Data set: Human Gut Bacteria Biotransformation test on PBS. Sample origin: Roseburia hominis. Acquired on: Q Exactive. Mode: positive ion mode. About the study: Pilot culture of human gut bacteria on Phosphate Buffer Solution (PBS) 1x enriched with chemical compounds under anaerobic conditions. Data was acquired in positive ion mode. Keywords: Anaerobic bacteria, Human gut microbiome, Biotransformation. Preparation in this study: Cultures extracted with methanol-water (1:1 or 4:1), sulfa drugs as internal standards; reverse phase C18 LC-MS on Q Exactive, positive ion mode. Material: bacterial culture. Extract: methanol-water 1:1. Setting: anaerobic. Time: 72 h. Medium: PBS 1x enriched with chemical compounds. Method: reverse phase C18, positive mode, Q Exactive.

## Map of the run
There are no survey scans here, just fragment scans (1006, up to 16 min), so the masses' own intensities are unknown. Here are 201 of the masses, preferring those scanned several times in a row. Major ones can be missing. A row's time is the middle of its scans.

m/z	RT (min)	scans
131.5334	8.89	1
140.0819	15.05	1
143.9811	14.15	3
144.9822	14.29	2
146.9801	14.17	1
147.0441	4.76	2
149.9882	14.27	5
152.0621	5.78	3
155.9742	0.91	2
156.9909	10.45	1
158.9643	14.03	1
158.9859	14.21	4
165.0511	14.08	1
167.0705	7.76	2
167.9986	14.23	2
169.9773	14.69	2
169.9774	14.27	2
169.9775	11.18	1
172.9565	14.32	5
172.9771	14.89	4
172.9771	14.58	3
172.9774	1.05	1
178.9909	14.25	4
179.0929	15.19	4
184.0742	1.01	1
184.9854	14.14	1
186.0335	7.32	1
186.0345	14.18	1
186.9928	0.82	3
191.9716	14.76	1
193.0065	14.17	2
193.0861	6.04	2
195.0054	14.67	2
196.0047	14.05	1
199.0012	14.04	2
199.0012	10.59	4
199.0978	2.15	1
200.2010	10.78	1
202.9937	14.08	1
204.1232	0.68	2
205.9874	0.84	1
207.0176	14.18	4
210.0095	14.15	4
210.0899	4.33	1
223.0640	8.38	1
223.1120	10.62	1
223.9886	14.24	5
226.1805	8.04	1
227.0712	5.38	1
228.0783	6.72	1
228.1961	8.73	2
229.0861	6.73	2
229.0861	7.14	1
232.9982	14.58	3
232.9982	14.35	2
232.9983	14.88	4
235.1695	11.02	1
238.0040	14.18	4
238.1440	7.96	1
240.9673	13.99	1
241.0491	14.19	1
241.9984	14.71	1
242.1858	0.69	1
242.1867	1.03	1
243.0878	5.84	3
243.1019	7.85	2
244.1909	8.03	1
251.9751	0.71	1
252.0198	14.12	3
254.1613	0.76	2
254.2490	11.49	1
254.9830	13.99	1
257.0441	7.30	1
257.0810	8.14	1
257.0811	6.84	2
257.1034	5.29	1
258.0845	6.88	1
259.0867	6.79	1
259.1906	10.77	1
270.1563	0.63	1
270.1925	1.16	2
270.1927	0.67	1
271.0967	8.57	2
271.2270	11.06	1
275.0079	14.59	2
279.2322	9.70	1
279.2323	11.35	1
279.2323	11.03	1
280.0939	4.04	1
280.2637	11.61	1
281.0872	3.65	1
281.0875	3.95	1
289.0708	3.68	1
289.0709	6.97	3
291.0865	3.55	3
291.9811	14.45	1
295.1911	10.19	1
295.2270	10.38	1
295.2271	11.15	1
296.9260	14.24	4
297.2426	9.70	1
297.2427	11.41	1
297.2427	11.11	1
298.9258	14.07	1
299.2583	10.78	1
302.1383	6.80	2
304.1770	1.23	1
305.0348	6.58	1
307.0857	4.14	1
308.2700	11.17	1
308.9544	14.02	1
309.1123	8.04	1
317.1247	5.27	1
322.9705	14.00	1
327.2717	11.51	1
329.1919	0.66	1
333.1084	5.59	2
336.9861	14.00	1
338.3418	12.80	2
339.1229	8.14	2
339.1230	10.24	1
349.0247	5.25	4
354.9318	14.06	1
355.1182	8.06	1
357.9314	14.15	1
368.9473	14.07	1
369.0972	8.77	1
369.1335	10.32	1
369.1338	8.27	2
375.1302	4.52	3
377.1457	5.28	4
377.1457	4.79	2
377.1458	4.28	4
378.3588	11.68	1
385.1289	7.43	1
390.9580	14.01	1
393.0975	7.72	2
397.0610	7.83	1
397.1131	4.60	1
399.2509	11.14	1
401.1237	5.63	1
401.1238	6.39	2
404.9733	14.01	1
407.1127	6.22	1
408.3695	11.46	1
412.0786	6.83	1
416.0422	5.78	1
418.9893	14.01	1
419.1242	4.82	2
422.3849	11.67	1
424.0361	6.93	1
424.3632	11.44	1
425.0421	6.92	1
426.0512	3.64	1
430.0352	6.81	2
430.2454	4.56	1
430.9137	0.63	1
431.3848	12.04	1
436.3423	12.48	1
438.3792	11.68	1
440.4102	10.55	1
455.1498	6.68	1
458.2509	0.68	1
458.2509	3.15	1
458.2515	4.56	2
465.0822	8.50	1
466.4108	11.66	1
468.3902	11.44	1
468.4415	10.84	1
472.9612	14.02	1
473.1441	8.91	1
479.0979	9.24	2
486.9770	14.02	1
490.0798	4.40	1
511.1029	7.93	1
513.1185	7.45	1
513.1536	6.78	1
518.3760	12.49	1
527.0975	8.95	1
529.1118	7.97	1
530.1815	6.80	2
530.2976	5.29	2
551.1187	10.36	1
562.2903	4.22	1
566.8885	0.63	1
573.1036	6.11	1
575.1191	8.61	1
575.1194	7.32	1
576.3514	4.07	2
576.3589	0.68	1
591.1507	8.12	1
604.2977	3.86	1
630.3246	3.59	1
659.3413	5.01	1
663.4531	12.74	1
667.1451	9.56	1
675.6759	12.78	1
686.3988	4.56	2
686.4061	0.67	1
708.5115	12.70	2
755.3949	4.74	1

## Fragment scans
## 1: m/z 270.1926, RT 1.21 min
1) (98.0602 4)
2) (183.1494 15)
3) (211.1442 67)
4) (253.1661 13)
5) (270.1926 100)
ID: [M+H]+ of C12H23N5O2; a weak lead is cyclo(L-Leu-Arg), CC(C)CC1NC(=O)C(CCCNC(=N)N)NC1=O or something close to it. Likely class: Carboxylic acids and derivatives.
Peaks: 98.0602 = C5H8NO+; 183.1494 = C10H19N2O+ (loss of C2H5N3O); 211.1442 = C11H19N2O2+ (loss of CH5N3); 253.1661 = C12H21N4O2+ (loss of NH3); 270.1926 = precursor
Candidates for C12H23N5O2 [M+H]+, with the chance of each: cyclo(L-Leu-Arg), CC(C)CC1NC(=O)C(CCCNC(=N)N)NC1=O 0.39; CCC(C)C1NC(=O)C(CCCNC(=N)N)NC1=O (in silico) 0.07; not listed 0.54

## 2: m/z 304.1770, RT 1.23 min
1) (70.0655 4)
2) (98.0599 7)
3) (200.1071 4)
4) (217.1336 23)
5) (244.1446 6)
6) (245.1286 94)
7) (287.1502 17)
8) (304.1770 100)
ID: [M+H]+ of C15H21N5O2; probably N=C(N)NCCCC1NC(=O)C(Cc2ccccc2)NC1=O or a near isomer. Likely class: Carboxylic acids and derivatives.
Peaks: 70.0655 = C4H8N+; 98.0599 = C5H8NO+; 200.1071 = C13H14NO+; 217.1336 = C13H17N2O+ (loss of C2H5N3O); 244.1446 = C14H18N3O+ (loss of CH4N2O); 245.1286 = C14H17N2O2+ (loss of CH5N3); 287.1502 = C15H19N4O2+ (loss of NH3); 304.1770 = precursor

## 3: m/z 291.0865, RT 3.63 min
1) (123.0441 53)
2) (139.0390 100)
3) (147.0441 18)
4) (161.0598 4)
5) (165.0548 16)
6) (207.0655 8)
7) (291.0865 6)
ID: epicatechin, C15H14O6, [M+H]+, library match (level 2). SMILES Oc1cc(O)c2c(c1)OC(c1ccc(O)c(O)c1)C(O)C2 The spectrum does not separate it from 3`,4,4`,5,7-Pentahydroxyflavan (Oc1cc(O)c2c(c1)OC(c1ccc(O)c(O)c1)CC2O). Belongs to Phenylpropanoids and polyketides / Flavonoids.
Peaks: 123.0441 = C7H7O2+; 139.0390 = C7H7O3+; 147.0441 = C9H7O2+; 161.0598 = C10H9O2+; 165.0548 = C9H9O3+; 207.0655 = C11H11O4+ (loss of C4H4O2); 291.0865 = precursor

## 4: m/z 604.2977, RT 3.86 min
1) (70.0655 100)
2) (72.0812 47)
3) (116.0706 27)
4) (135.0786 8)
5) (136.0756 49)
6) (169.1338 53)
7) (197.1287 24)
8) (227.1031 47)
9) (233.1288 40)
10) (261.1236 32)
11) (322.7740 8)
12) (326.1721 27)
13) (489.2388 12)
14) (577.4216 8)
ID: [M+H]+ of C29H41N5O9; probably beta-casochemotide-1, CC(C)C(NC(=O)C1CCCN1C(=O)C(N)Cc1ccc(O)cc1)C(=O)NC(CCC(=O)O)C(=O)N1CCCC1C(=O)O or a near isomer. Likely class: Polypeptides.
Peaks: 70.0655 = C4H8N+; 72.0812 = C4H10N+; 116.0706 = C5H10NO2+; 136.0756 = C8H10NO+; 169.1338 = C9H17N2O+; 197.1287 = C10H17N2O2+; 227.1031 = C10H15N2O4+; 233.1288 = C13H17N2O2+; 261.1236 = C14H17N2O3+; 326.1721 = C15H24N3O5+; 489.2388 = C27H31N5O4+•

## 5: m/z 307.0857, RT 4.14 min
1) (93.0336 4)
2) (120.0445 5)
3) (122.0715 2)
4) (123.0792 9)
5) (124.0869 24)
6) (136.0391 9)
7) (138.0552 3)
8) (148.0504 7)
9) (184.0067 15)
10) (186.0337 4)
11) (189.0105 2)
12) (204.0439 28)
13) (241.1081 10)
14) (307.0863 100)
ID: Likely Cc1cc(C)nc(NS(=O)(=O)c2ccc(NC=O)cc2)n1 (C13H14N4O3S, [M+H]+). Likely class: Benzene and substituted derivatives.
Peaks: 93.0336 = C6H5O+; 120.0445 = C7H6NO+; 122.0715 = C6H8N3+; 123.0792 = C6H9N3+•; 124.0869 = C6H10N3+; 136.0391 = C7H6NO2+; 138.0552 = C7H8NO2+; 148.0504 = C7H6N3O+; 184.0067 = C7H6NO3S+; 186.0337 = C6H8N3O2S+; 204.0439 = C6H10N3O3S+; 241.1081 = C13H13N4O+ (loss of H2O2S); 307.0863 = precursor
Candidates for C13H14N4O3S [M+H]+, with the chance of each: Cc1cc(C)nc(NS(=O)(=O)c2ccc(NC=O)cc2)n1 0.72; not listed 0.28

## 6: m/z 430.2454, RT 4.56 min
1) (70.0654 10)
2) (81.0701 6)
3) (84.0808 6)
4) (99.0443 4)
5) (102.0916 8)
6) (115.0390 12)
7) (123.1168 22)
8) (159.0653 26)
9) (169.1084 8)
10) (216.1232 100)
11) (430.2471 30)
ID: Likely COC(=O)CCC(=O)OCCN1C(C)(C)CC(OC(=O)CCC(=O)OC)CC1(C)C (C21H35NO8, [M+H]+). Likely class: Carboxylic acids and derivatives.
Peaks: 70.0654 = C4H8N+; 81.0701 = C6H9+; 84.0808 = C5H10N+ tetrahydropyridinium (piperidine type); 99.0443 = C5H7O2+; 102.0916 = C5H12NO+; 115.0390 = C5H7O3+; 123.1168 = C9H15+; 159.0653 = C7H11O4+; 216.1232 = C10H18NO4+; 430.2471 = precursor
Candidates for C21H35NO8 [M+H]+, with the chance of each: COC(=O)CCC(=O)OCCN1C(C)(C)CC(OC(=O)CCC(=O)OC)CC1(C)C 0.76; not listed 0.24

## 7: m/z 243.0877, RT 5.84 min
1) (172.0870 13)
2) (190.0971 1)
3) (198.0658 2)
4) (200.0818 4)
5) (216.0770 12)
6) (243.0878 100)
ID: C12H10N4O2, seen as [M+H]+. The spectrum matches lumichrome, Cc1cc2nc3c(O)nc(O)nc3nc2cc1C (MSI level 2). (Pteridines and derivatives).
Peaks: 172.0870 = C10H10N3+ (loss of C2HNO2); 198.0658 = C11H8N3O+ (loss of CH3NO); 200.0818 = C11H10N3O+ (loss of HNCO); 216.0770 = C11H10N3O2+ (loss of HCN); 243.0878 = precursor

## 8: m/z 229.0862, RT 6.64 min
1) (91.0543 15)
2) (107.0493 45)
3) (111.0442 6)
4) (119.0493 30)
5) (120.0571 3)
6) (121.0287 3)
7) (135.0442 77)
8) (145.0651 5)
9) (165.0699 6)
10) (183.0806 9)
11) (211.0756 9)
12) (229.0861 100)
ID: Likely O=C1C=C(C=Cc2ccc(O)cc2)C=C(O)C1 (C14H12O3, [M+H]+).
Peaks: 91.0543 = C7H7+ benzyl/tropylium; 107.0493 = C7H7O+; 111.0442 = C6H7O2+; 119.0493 = C8H7O+; 121.0287 = C7H5O2+; 135.0442 = C8H7O2+ (loss of C6H6O); 145.0651 = C10H9O+ (loss of C4H4O2); 165.0699 = C13H9+ (loss of CH2O2 + H2O); 183.0806 = C13H11O+ (loss of CH2O2); 211.0756 = C14H11O2+ (loss of H2O); 229.0861 = precursor
Candidates for C14H12O3 [M+H]+, with the chance of each: O=C1C=C(C=Cc2ccc(O)cc2)C=C(O)C1 0.75; not listed 0.25

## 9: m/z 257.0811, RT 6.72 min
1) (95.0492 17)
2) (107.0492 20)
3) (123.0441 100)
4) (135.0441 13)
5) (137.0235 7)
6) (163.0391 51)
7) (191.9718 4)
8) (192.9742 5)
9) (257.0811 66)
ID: C15H12O4, seen as [M+H]+. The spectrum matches Dihydrodaidzein, O=C1c2ccc(O)cc2OCC1c1ccc(O)cc1 (MSI level 2).
Peaks: 95.0492 = C6H7O+; 107.0492 = C7H7O+; 123.0441 = C7H7O2+; 135.0441 = C8H7O2+; 137.0235 = C7H5O3+; 163.0391 = C9H7O3+ (loss of C6H6O); 257.0811 = precursor

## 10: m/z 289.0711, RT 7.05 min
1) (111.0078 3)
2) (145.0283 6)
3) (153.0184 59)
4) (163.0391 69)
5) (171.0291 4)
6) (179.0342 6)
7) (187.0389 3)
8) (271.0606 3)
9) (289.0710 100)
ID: [M+H]+, C15H12O6, O=C1CC(c2ccc(O)c(O)c2)Oc2cc(O)cc(O)c21, Eriodictyol [level 2] Alternative with the same formula: O=C1c2cc(O)cc(O)c2OCC1c1ccc(O)c(O)c1.
Peaks: 111.0078 = C5H3O3+; 145.0283 = C9H5O2+; 153.0184 = C7H5O4+; 163.0391 = C9H7O3+; 171.0291 = C7H7O5+; 179.0342 = C9H7O4+; 187.0389 = C11H7O3+; 271.0606 = C15H11O5+ (loss of H2O); 289.0710 = precursor

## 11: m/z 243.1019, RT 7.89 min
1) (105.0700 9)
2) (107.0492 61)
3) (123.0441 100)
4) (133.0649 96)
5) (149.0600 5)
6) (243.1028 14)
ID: [M+H]+ of Equol (C15H14O3); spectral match. Oc1ccc(C2COc3cc(O)ccc3C2)cc1. Compound class: Phenylpropanoids and polyketides / Isoflavonoids.
Peaks: 105.0700 = C8H9+; 107.0492 = C7H7O+ hydroxybenzyl; 123.0441 = C7H7O2+; 133.0649 = C9H9O+; 149.0600 = C9H9O2+ (loss of C6H6O); 243.1028 = precursor

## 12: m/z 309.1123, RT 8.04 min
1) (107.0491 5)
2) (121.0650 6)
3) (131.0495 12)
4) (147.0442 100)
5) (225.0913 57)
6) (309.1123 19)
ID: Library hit: Bisdemethoxycurcumin; C19H16O4; [M+H]+; C(=Cc1ccc(O)cc1)C(=O)CC(=O)C=Cc1ccc(O)cc1. Ambiguous: 5-hydroxy-1,7-bis(4-hydroxyphenyl)hepta-1,4,6-trien-3-one (O=C(C=Cc1ccc(O)cc1)C=C(O)C=Cc1ccc(O)cc1) fits too. Class: Phenylpropanoids and polyketides > Diarylheptanoids.
Peaks: 107.0491 = C7H7O+; 121.0650 = C8H9O+; 131.0495 = C9H7O+; 147.0442 = C9H7O2+; 225.0913 = C15H13O2+ (loss of C4H4O2); 309.1123 = precursor

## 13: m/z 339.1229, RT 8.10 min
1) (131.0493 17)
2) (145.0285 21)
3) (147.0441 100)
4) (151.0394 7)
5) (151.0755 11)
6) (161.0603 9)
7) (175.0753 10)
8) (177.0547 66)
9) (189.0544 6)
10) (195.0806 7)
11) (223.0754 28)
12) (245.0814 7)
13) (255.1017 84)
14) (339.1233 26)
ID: Putatively Demethoxycurcumin (C20H18O5, [M+H]+): COc1cc(C=CC(=O)CC(=O)C=Cc2ccc(O)cc2)ccc1O. Belongs to Phenylpropanoids and polyketides / Diarylheptanoids.
Peaks: 131.0493 = C9H7O+; 145.0285 = C9H5O2+; 147.0441 = C9H7O2+ coumaroyl acylium; 151.0394 = C8H7O3+; 151.0755 = C9H11O2+; 161.0603 = C10H9O2+; 175.0753 = C11H11O2+; 177.0547 = C10H9O3+ feruloyl acylium; 189.0544 = C11H9O3+; 195.0806 = C14H11O+; 223.0754 = C15H11O2+; 255.1017 = C16H15O3+ (loss of C4H4O2); 339.1233 = precursor

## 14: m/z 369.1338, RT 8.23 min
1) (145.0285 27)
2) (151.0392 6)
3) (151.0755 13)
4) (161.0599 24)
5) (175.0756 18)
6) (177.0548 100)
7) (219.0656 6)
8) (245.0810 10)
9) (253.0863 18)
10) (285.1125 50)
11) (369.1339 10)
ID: C21H20O6, seen as [M+H]+. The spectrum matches curcumin, C(=Cc1ccc(O)c(OC)c1)C(=O)CC(=O)C=Cc1ccc(O)c(OC)c1 (MSI level 2). Could also be COc1ccc(C=CC(=O)CC(=O)C=Cc2cccc(O)c2OC)cc1O. Class: Phenylpropanoids and polyketides > Diarylheptanoids.
Peaks: 145.0285 = C9H5O2+; 151.0392 = C8H7O3+; 151.0755 = C9H11O2+; 161.0599 = C10H9O2+; 175.0756 = C11H11O2+; 177.0548 = C10H9O3+; 219.0656 = C12H11O4+; 245.0810 = C14H13O4+; 253.0863 = C16H13O3+; 285.1125 = C17H17O4+ (loss of C4H4O2); 369.1339 = precursor

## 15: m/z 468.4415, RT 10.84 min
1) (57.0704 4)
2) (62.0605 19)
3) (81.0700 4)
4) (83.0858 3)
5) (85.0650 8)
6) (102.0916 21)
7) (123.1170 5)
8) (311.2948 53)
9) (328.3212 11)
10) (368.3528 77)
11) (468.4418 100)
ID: [M+H]+ of C29H57NO3; probably CCCCCCCCCCCCCCCCCC(=O)OCCN1C(C)(C)CC(O)CC1(C)C or a near isomer. Likely class: Fatty Acyls.
Peaks: 57.0704 = C4H9+; 62.0605 = C2H8NO+; 81.0700 = C6H9+; 83.0858 = C6H11+; 85.0650 = C5H9O+; 102.0916 = C5H12NO+; 123.1170 = C9H15+; 311.2948 = C20H39O2+; 328.3212 = C20H42NO2+; 368.3528 = C23H46NO2+; 468.4418 = precursor

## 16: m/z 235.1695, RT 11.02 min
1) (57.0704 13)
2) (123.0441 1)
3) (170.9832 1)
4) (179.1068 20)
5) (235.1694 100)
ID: Likely 3,5-Ditert-butyl-4-hydroxybenzaldehyde, CC(C)(C)c1cc(C=O)cc(C(C)(C)C)c1O (C15H22O2, [M+H]+).
Peaks: 57.0704 = C4H9+; 123.0441 = C7H7O2+; 179.1068 = C11H15O2+ (loss of C4H8); 235.1694 = precursor
Candidates for C15H22O2 [M+H]+, with the chance of each: 3,5-Ditert-butyl-4-hydroxybenzaldehyde, CC(C)(C)c1cc(C=O)cc(C(C)(C)C)c1O 0.88; 3,5-Di-tert-butylsalicylaldehyde, CC(C)(C)c1cc(C=O)c(O)c(C(C)(C)C)c1 0.06; not listed 0.06

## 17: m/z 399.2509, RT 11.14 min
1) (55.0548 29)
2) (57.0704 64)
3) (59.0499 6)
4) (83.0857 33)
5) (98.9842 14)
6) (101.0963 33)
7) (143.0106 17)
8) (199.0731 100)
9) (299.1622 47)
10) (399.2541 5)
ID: Best structure, with high confidence: Tri(butoxyethyl)phosphate, CCCCOCCOP(=O)(OCCOCCCC)OCCOCCCC (C18H39O7P, [M+H]+).
Peaks: 55.0548 = C4H7+; 57.0704 = C4H9+; 59.0499 = C3H7O+; 83.0857 = C6H11+; 98.9842 = H4O4P+; 101.0963 = C6H13O+; 143.0106 = C2H8O5P+; 199.0731 = C6H16O5P+; 299.1622 = C12H28O6P+; 399.2541 = precursor
Candidates for C18H39O7P [M+H]+, with the chance of each: Tri(butoxyethyl)phosphate, CCCCOCCOP(=O)(OCCOCCCC)OCCOCCCC 0.97; not listed 0.03

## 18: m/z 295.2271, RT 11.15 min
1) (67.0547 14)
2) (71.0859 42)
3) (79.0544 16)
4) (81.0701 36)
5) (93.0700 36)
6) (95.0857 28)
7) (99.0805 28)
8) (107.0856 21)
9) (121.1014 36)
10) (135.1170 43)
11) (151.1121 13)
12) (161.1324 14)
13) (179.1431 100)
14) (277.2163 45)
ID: Lipid FA 18:3;O (C18H30O3, [M+H]+), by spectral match.
Peaks: 67.0547 = C5H7+; 71.0859 = C5H11+; 79.0544 = C6H7+; 81.0701 = C6H9+; 93.0700 = C7H9+; 95.0857 = C7H11+; 99.0805 = C6H11O+; 107.0856 = C8H11+; 121.1014 = C9H13+; 135.1170 = C10H15+; 151.1121 = C10H15O+; 161.1324 = C12H17+; 179.1431 = C12H19O+; 277.2163 = C18H29O2+ (loss of H2O)

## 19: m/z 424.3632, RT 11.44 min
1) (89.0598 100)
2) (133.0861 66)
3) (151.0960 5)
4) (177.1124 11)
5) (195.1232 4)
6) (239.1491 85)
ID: [M+NH4]+ of C22H46O6; probably Laureth-5, CCCCCCCCCCCCOCCOCCOCCOCCOCCO or a near isomer. Likely class: Organooxygen compounds.
Peaks: 151.0960 = C6H15O4+; 195.1232 = C8H19O5+; 239.1491 = C10H23O6+
Candidates for C22H46O6 [M+NH4]+, with the chance of each: Laureth-5, CCCCCCCCCCCCOCCOCCOCCOCCOCCO 0.49; CCCCCCCCCCC(C)OCCOCCOCCOCCOCCO 0.17; CCCCCCCCCC(CC)OCCOCCOCCOCCOCCO 0.09; CCCCCCCC(CCCC)OCCOCCOCCOCCOCCO 0.04; not listed 0.21

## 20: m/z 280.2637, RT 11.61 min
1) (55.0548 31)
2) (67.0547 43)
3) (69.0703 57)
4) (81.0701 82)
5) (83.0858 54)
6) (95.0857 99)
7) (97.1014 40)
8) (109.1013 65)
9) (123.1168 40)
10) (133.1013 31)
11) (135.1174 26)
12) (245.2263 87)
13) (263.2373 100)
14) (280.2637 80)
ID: Tentatively the lipid FA 18:2 amide (C18H33NO, [M+H]+).
Peaks: 55.0548 = C4H7+; 67.0547 = C5H7+; 69.0703 = C5H9+; 81.0701 = C6H9+; 83.0858 = C6H11+; 95.0857 = C7H11+; 97.1014 = C7H13+; 109.1013 = C8H13+; 123.1168 = C9H15+; 133.1013 = C10H13+; 135.1174 = C10H15+; 245.2263 = C18H29+ (loss of H2O + NH3); 263.2373 = C18H31O+ (loss of NH3); 280.2637 = precursor

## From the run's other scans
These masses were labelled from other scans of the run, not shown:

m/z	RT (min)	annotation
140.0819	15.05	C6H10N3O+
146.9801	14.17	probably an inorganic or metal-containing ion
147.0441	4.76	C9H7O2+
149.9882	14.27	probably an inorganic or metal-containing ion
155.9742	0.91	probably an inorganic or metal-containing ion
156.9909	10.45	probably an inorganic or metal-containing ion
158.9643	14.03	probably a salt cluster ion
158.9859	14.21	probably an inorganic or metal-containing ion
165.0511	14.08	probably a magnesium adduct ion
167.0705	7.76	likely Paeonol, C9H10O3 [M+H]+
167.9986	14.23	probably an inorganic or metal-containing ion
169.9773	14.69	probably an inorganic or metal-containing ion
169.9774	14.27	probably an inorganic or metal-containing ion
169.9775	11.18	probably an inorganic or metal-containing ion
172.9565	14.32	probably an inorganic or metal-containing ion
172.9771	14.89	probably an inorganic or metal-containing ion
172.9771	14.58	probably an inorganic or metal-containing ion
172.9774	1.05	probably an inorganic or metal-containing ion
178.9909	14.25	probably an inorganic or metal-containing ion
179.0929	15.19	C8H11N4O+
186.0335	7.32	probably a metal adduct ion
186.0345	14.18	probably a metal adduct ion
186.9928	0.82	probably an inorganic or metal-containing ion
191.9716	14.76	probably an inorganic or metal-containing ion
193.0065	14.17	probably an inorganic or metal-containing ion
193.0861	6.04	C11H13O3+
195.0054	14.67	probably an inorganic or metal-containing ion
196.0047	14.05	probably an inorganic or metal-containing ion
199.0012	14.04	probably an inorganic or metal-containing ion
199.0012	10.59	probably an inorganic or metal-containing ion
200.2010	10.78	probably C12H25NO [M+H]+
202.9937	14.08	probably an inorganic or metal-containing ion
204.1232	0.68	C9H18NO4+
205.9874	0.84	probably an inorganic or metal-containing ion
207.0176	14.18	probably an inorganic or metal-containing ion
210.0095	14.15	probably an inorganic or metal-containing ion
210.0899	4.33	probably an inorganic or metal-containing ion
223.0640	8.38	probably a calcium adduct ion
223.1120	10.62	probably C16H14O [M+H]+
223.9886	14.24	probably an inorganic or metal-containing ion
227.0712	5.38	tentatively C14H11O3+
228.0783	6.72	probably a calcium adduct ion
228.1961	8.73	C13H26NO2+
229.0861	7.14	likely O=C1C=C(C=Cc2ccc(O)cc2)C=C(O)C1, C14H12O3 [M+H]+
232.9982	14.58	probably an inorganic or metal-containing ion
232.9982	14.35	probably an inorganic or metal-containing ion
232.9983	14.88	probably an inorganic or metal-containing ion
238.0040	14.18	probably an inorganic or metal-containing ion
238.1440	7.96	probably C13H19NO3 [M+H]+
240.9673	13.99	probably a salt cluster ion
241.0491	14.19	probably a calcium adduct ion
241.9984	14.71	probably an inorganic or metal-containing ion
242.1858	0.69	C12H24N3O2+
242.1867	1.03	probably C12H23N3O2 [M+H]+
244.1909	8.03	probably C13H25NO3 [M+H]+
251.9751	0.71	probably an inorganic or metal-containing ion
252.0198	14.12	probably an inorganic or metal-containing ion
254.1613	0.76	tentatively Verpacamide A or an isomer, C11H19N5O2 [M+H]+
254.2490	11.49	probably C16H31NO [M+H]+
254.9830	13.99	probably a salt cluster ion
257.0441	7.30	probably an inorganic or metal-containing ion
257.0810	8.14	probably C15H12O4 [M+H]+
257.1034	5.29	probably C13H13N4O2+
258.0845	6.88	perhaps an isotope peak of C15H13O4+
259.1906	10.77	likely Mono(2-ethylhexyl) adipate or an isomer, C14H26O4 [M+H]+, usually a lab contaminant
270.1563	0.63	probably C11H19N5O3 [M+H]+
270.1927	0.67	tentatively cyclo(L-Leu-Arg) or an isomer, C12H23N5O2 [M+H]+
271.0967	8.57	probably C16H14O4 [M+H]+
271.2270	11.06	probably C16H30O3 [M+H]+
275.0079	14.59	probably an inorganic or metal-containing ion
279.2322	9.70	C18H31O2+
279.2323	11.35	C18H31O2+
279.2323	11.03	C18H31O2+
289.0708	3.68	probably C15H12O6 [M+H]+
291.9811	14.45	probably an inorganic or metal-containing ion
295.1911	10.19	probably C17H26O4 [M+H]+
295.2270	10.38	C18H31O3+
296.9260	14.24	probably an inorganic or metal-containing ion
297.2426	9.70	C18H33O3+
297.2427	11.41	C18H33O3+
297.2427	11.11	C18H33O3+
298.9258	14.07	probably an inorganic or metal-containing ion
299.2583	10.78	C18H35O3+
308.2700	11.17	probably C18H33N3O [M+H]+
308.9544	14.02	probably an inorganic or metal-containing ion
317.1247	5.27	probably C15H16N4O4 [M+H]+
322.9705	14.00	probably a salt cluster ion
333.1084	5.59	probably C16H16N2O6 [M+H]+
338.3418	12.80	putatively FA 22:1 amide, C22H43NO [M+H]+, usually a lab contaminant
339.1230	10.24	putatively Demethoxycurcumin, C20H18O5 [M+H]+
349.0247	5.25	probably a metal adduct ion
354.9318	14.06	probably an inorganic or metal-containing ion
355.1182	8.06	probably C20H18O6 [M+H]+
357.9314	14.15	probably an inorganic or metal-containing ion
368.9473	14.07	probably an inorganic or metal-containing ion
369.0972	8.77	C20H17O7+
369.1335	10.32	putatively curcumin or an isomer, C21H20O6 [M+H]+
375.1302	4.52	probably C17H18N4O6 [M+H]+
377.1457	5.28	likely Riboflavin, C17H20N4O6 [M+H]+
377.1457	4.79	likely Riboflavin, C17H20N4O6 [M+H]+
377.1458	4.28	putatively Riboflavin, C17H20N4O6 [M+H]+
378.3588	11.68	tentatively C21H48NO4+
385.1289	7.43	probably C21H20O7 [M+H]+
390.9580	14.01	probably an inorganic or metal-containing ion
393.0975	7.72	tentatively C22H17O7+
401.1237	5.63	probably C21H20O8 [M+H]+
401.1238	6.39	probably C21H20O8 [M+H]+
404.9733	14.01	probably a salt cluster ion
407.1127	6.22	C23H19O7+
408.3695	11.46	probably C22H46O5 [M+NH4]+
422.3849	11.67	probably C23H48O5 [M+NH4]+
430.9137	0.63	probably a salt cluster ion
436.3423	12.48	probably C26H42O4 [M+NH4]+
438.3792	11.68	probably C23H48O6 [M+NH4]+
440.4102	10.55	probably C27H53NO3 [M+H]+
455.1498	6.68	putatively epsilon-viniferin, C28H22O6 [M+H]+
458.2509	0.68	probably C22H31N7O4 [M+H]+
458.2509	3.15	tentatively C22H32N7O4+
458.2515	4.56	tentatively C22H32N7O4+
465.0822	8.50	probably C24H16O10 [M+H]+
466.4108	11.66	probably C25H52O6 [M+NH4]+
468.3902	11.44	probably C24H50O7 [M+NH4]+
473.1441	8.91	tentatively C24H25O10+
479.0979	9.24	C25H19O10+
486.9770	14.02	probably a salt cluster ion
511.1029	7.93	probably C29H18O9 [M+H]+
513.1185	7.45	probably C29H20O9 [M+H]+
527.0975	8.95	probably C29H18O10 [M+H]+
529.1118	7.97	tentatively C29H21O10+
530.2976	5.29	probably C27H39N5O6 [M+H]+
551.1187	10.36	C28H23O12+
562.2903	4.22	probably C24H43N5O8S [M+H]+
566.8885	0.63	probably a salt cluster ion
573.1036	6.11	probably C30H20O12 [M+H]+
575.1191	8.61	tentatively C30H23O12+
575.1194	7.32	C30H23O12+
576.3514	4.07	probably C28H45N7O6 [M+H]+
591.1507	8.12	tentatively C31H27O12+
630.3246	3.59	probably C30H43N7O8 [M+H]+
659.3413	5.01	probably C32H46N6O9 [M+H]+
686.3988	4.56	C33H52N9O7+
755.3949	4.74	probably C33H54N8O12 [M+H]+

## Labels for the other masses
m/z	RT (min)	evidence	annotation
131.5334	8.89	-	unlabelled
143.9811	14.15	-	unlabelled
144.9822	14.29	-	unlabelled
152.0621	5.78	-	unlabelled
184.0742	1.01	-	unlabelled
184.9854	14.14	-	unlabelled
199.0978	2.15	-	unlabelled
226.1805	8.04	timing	probably [M+H-H2O]+ of the molecule that gives 244.1909 (C13H25NO3)
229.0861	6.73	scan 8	likely O=C1C=C(C=Cc2ccc(O)cc2)C=C(O)C1, C14H12O3 [M+H]+
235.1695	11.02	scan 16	likely 3,5-Ditert-butyl-4-hydroxybenzaldehyde, C15H22O2 [M+H]+, usually a lab contaminant
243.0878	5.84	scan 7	putatively lumichrome, C12H10N4O2 [M+H]+
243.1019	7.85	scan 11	putatively Equol, C15H14O3 [M+H]+
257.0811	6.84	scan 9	putatively Dihydrodaidzein, C15H12O4 [M+H]+
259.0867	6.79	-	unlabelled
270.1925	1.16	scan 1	tentatively cyclo(L-Leu-Arg) or an isomer, C12H23N5O2 [M+H]+
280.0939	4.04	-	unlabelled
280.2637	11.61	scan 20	tentatively FA 18:2 amide, C18H33NO [M+H]+
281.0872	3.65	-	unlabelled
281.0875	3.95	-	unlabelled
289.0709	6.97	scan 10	putatively Eriodictyol or an isomer, C15H12O6 [M+H]+
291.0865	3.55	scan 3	putatively epicatechin or an isomer, C15H14O6 [M+H]+
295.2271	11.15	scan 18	putatively FA 18:3;O, C18H30O3 [M+H]+
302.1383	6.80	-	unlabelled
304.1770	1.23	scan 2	likely N=C(N)NCCCC1NC(=O)C(Cc2ccccc2)NC1=O or an isomer, C15H21N5O2 [M+H]+
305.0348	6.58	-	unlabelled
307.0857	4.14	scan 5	likely Cc1cc(C)nc(NS(=O)(=O)c2ccc(NC=O)cc2)n1, C13H14N4O3S [M+H]+
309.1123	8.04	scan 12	putatively Bisdemethoxycurcumin or an isomer, C19H16O4 [M+H]+
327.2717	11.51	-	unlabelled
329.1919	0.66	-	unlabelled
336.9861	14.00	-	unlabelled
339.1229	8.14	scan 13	putatively Demethoxycurcumin, C20H18O5 [M+H]+
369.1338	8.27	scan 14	putatively curcumin or an isomer, C21H20O6 [M+H]+
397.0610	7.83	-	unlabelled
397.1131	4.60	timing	probably [M+Na]+ of the molecule that gives 375.1302 (C17H18N4O6)
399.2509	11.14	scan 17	Tri(butoxyethyl)phosphate, C18H39O7P [M+H]+, usually a lab contaminant
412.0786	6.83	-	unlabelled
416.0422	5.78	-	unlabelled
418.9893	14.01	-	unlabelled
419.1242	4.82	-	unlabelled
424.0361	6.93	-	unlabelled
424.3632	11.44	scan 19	likely Laureth-5 or an isomer, C22H46O6 [M+NH4]+, usually a lab contaminant
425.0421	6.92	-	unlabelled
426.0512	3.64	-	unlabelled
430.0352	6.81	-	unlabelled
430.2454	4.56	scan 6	likely COC(=O)CCC(=O)OCCN1C(C)(C)CC(OC(=O)CCC(=O)OC)CC1(C)C, C21H35NO8 [M+H]+, usually a lab contaminant
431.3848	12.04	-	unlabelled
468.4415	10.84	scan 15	likely CCCCCCCCCCCCCCCCCC(=O)OCCN1C(C)(C)CC(O)CC1(C)C or an isomer, C29H57NO3 [M+H]+, usually a lab contaminant
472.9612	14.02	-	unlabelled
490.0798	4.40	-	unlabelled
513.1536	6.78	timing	probably [2M+H]+ of the molecule that gives 257.0811 (putatively Dihydrodaidzein)
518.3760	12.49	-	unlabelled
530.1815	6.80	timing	probably [2M+NH4]+ of the molecule that gives 257.0811 (putatively Dihydrodaidzein)
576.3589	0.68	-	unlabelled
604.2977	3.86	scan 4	likely beta-casochemotide-1 or an isomer, C29H41N5O9 [M+H]+
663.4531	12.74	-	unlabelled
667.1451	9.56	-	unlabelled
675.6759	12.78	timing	probably [2M+H]+ of the molecule that gives 338.3418 (putatively FA 22:1 amide), usually a lab contaminant
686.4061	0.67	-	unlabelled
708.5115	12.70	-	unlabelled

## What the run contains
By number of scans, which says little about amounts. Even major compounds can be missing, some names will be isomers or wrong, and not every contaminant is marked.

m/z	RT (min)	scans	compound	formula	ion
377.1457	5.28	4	likely Riboflavin	C17H20N4O6	[M+H]+
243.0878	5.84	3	putatively lumichrome	C12H10N4O2	[M+H]+
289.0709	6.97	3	putatively Eriodictyol or an isomer	C15H12O6	[M+H]+
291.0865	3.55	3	putatively epicatechin or an isomer	C15H14O6	[M+H]+
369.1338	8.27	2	putatively curcumin or an isomer	C21H20O6	[M+H]+
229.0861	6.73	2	likely O=C1C=C(C=Cc2ccc(O)cc2)C=C(O)C1	C14H12O3	[M+H]+
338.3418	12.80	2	putatively FA 22:1 amide, usually a lab contaminant	C22H43NO	[M+H]+
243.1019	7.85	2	putatively Equol	C15H14O3	[M+H]+
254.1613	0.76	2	tentatively Verpacamide A or an isomer	C11H19N5O2	[M+H]+
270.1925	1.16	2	tentatively cyclo(L-Leu-Arg) or an isomer	C12H23N5O2	[M+H]+
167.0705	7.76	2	likely Paeonol	C9H10O3	[M+H]+
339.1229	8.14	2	putatively Demethoxycurcumin	C20H18O5	[M+H]+
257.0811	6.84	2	putatively Dihydrodaidzein	C15H12O4	[M+H]+
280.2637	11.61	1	tentatively FA 18:2 amide	C18H33NO	[M+H]+
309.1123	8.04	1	putatively Bisdemethoxycurcumin or an isomer	C19H16O4	[M+H]+
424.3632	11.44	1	likely Laureth-5 or an isomer, usually a lab contaminant	C22H46O6	[M+NH4]+
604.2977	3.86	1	likely beta-casochemotide-1 or an isomer	C29H41N5O9	[M+H]+
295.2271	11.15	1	putatively FA 18:3;O	C18H30O3	[M+H]+
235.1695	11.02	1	likely 3,5-Ditert-butyl-4-hydroxybenzaldehyde, usually a lab contaminant	C15H22O2	[M+H]+
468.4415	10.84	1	likely CCCCCCCCCCCCCCCCCC(=O)OCCN1C(C)(C)CC(O)CC1(C)C or an isomer, usually a lab contaminant	C29H57NO3	[M+H]+
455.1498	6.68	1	putatively epsilon-viniferin	C28H22O6	[M+H]+
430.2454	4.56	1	likely COC(=O)CCC(=O)OCCN1C(C)(C)CC(OC(=O)CCC(=O)OC)CC1(C)C, usually a lab contaminant	C21H35NO8	[M+H]+
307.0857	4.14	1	likely Cc1cc(C)nc(NS(=O)(=O)c2ccc(NC=O)cc2)n1	C13H14N4O3S	[M+H]+
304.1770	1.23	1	likely N=C(N)NCCCC1NC(=O)C(Cc2ccccc2)NC1=O or an isomer	C15H21N5O2	[M+H]+
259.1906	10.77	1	likely Mono(2-ethylhexyl) adipate or an isomer, usually a lab contaminant	C14H26O4	[M+H]+
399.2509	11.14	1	Tri(butoxyethyl)phosphate, usually a lab contaminant	C18H39O7P	[M+H]+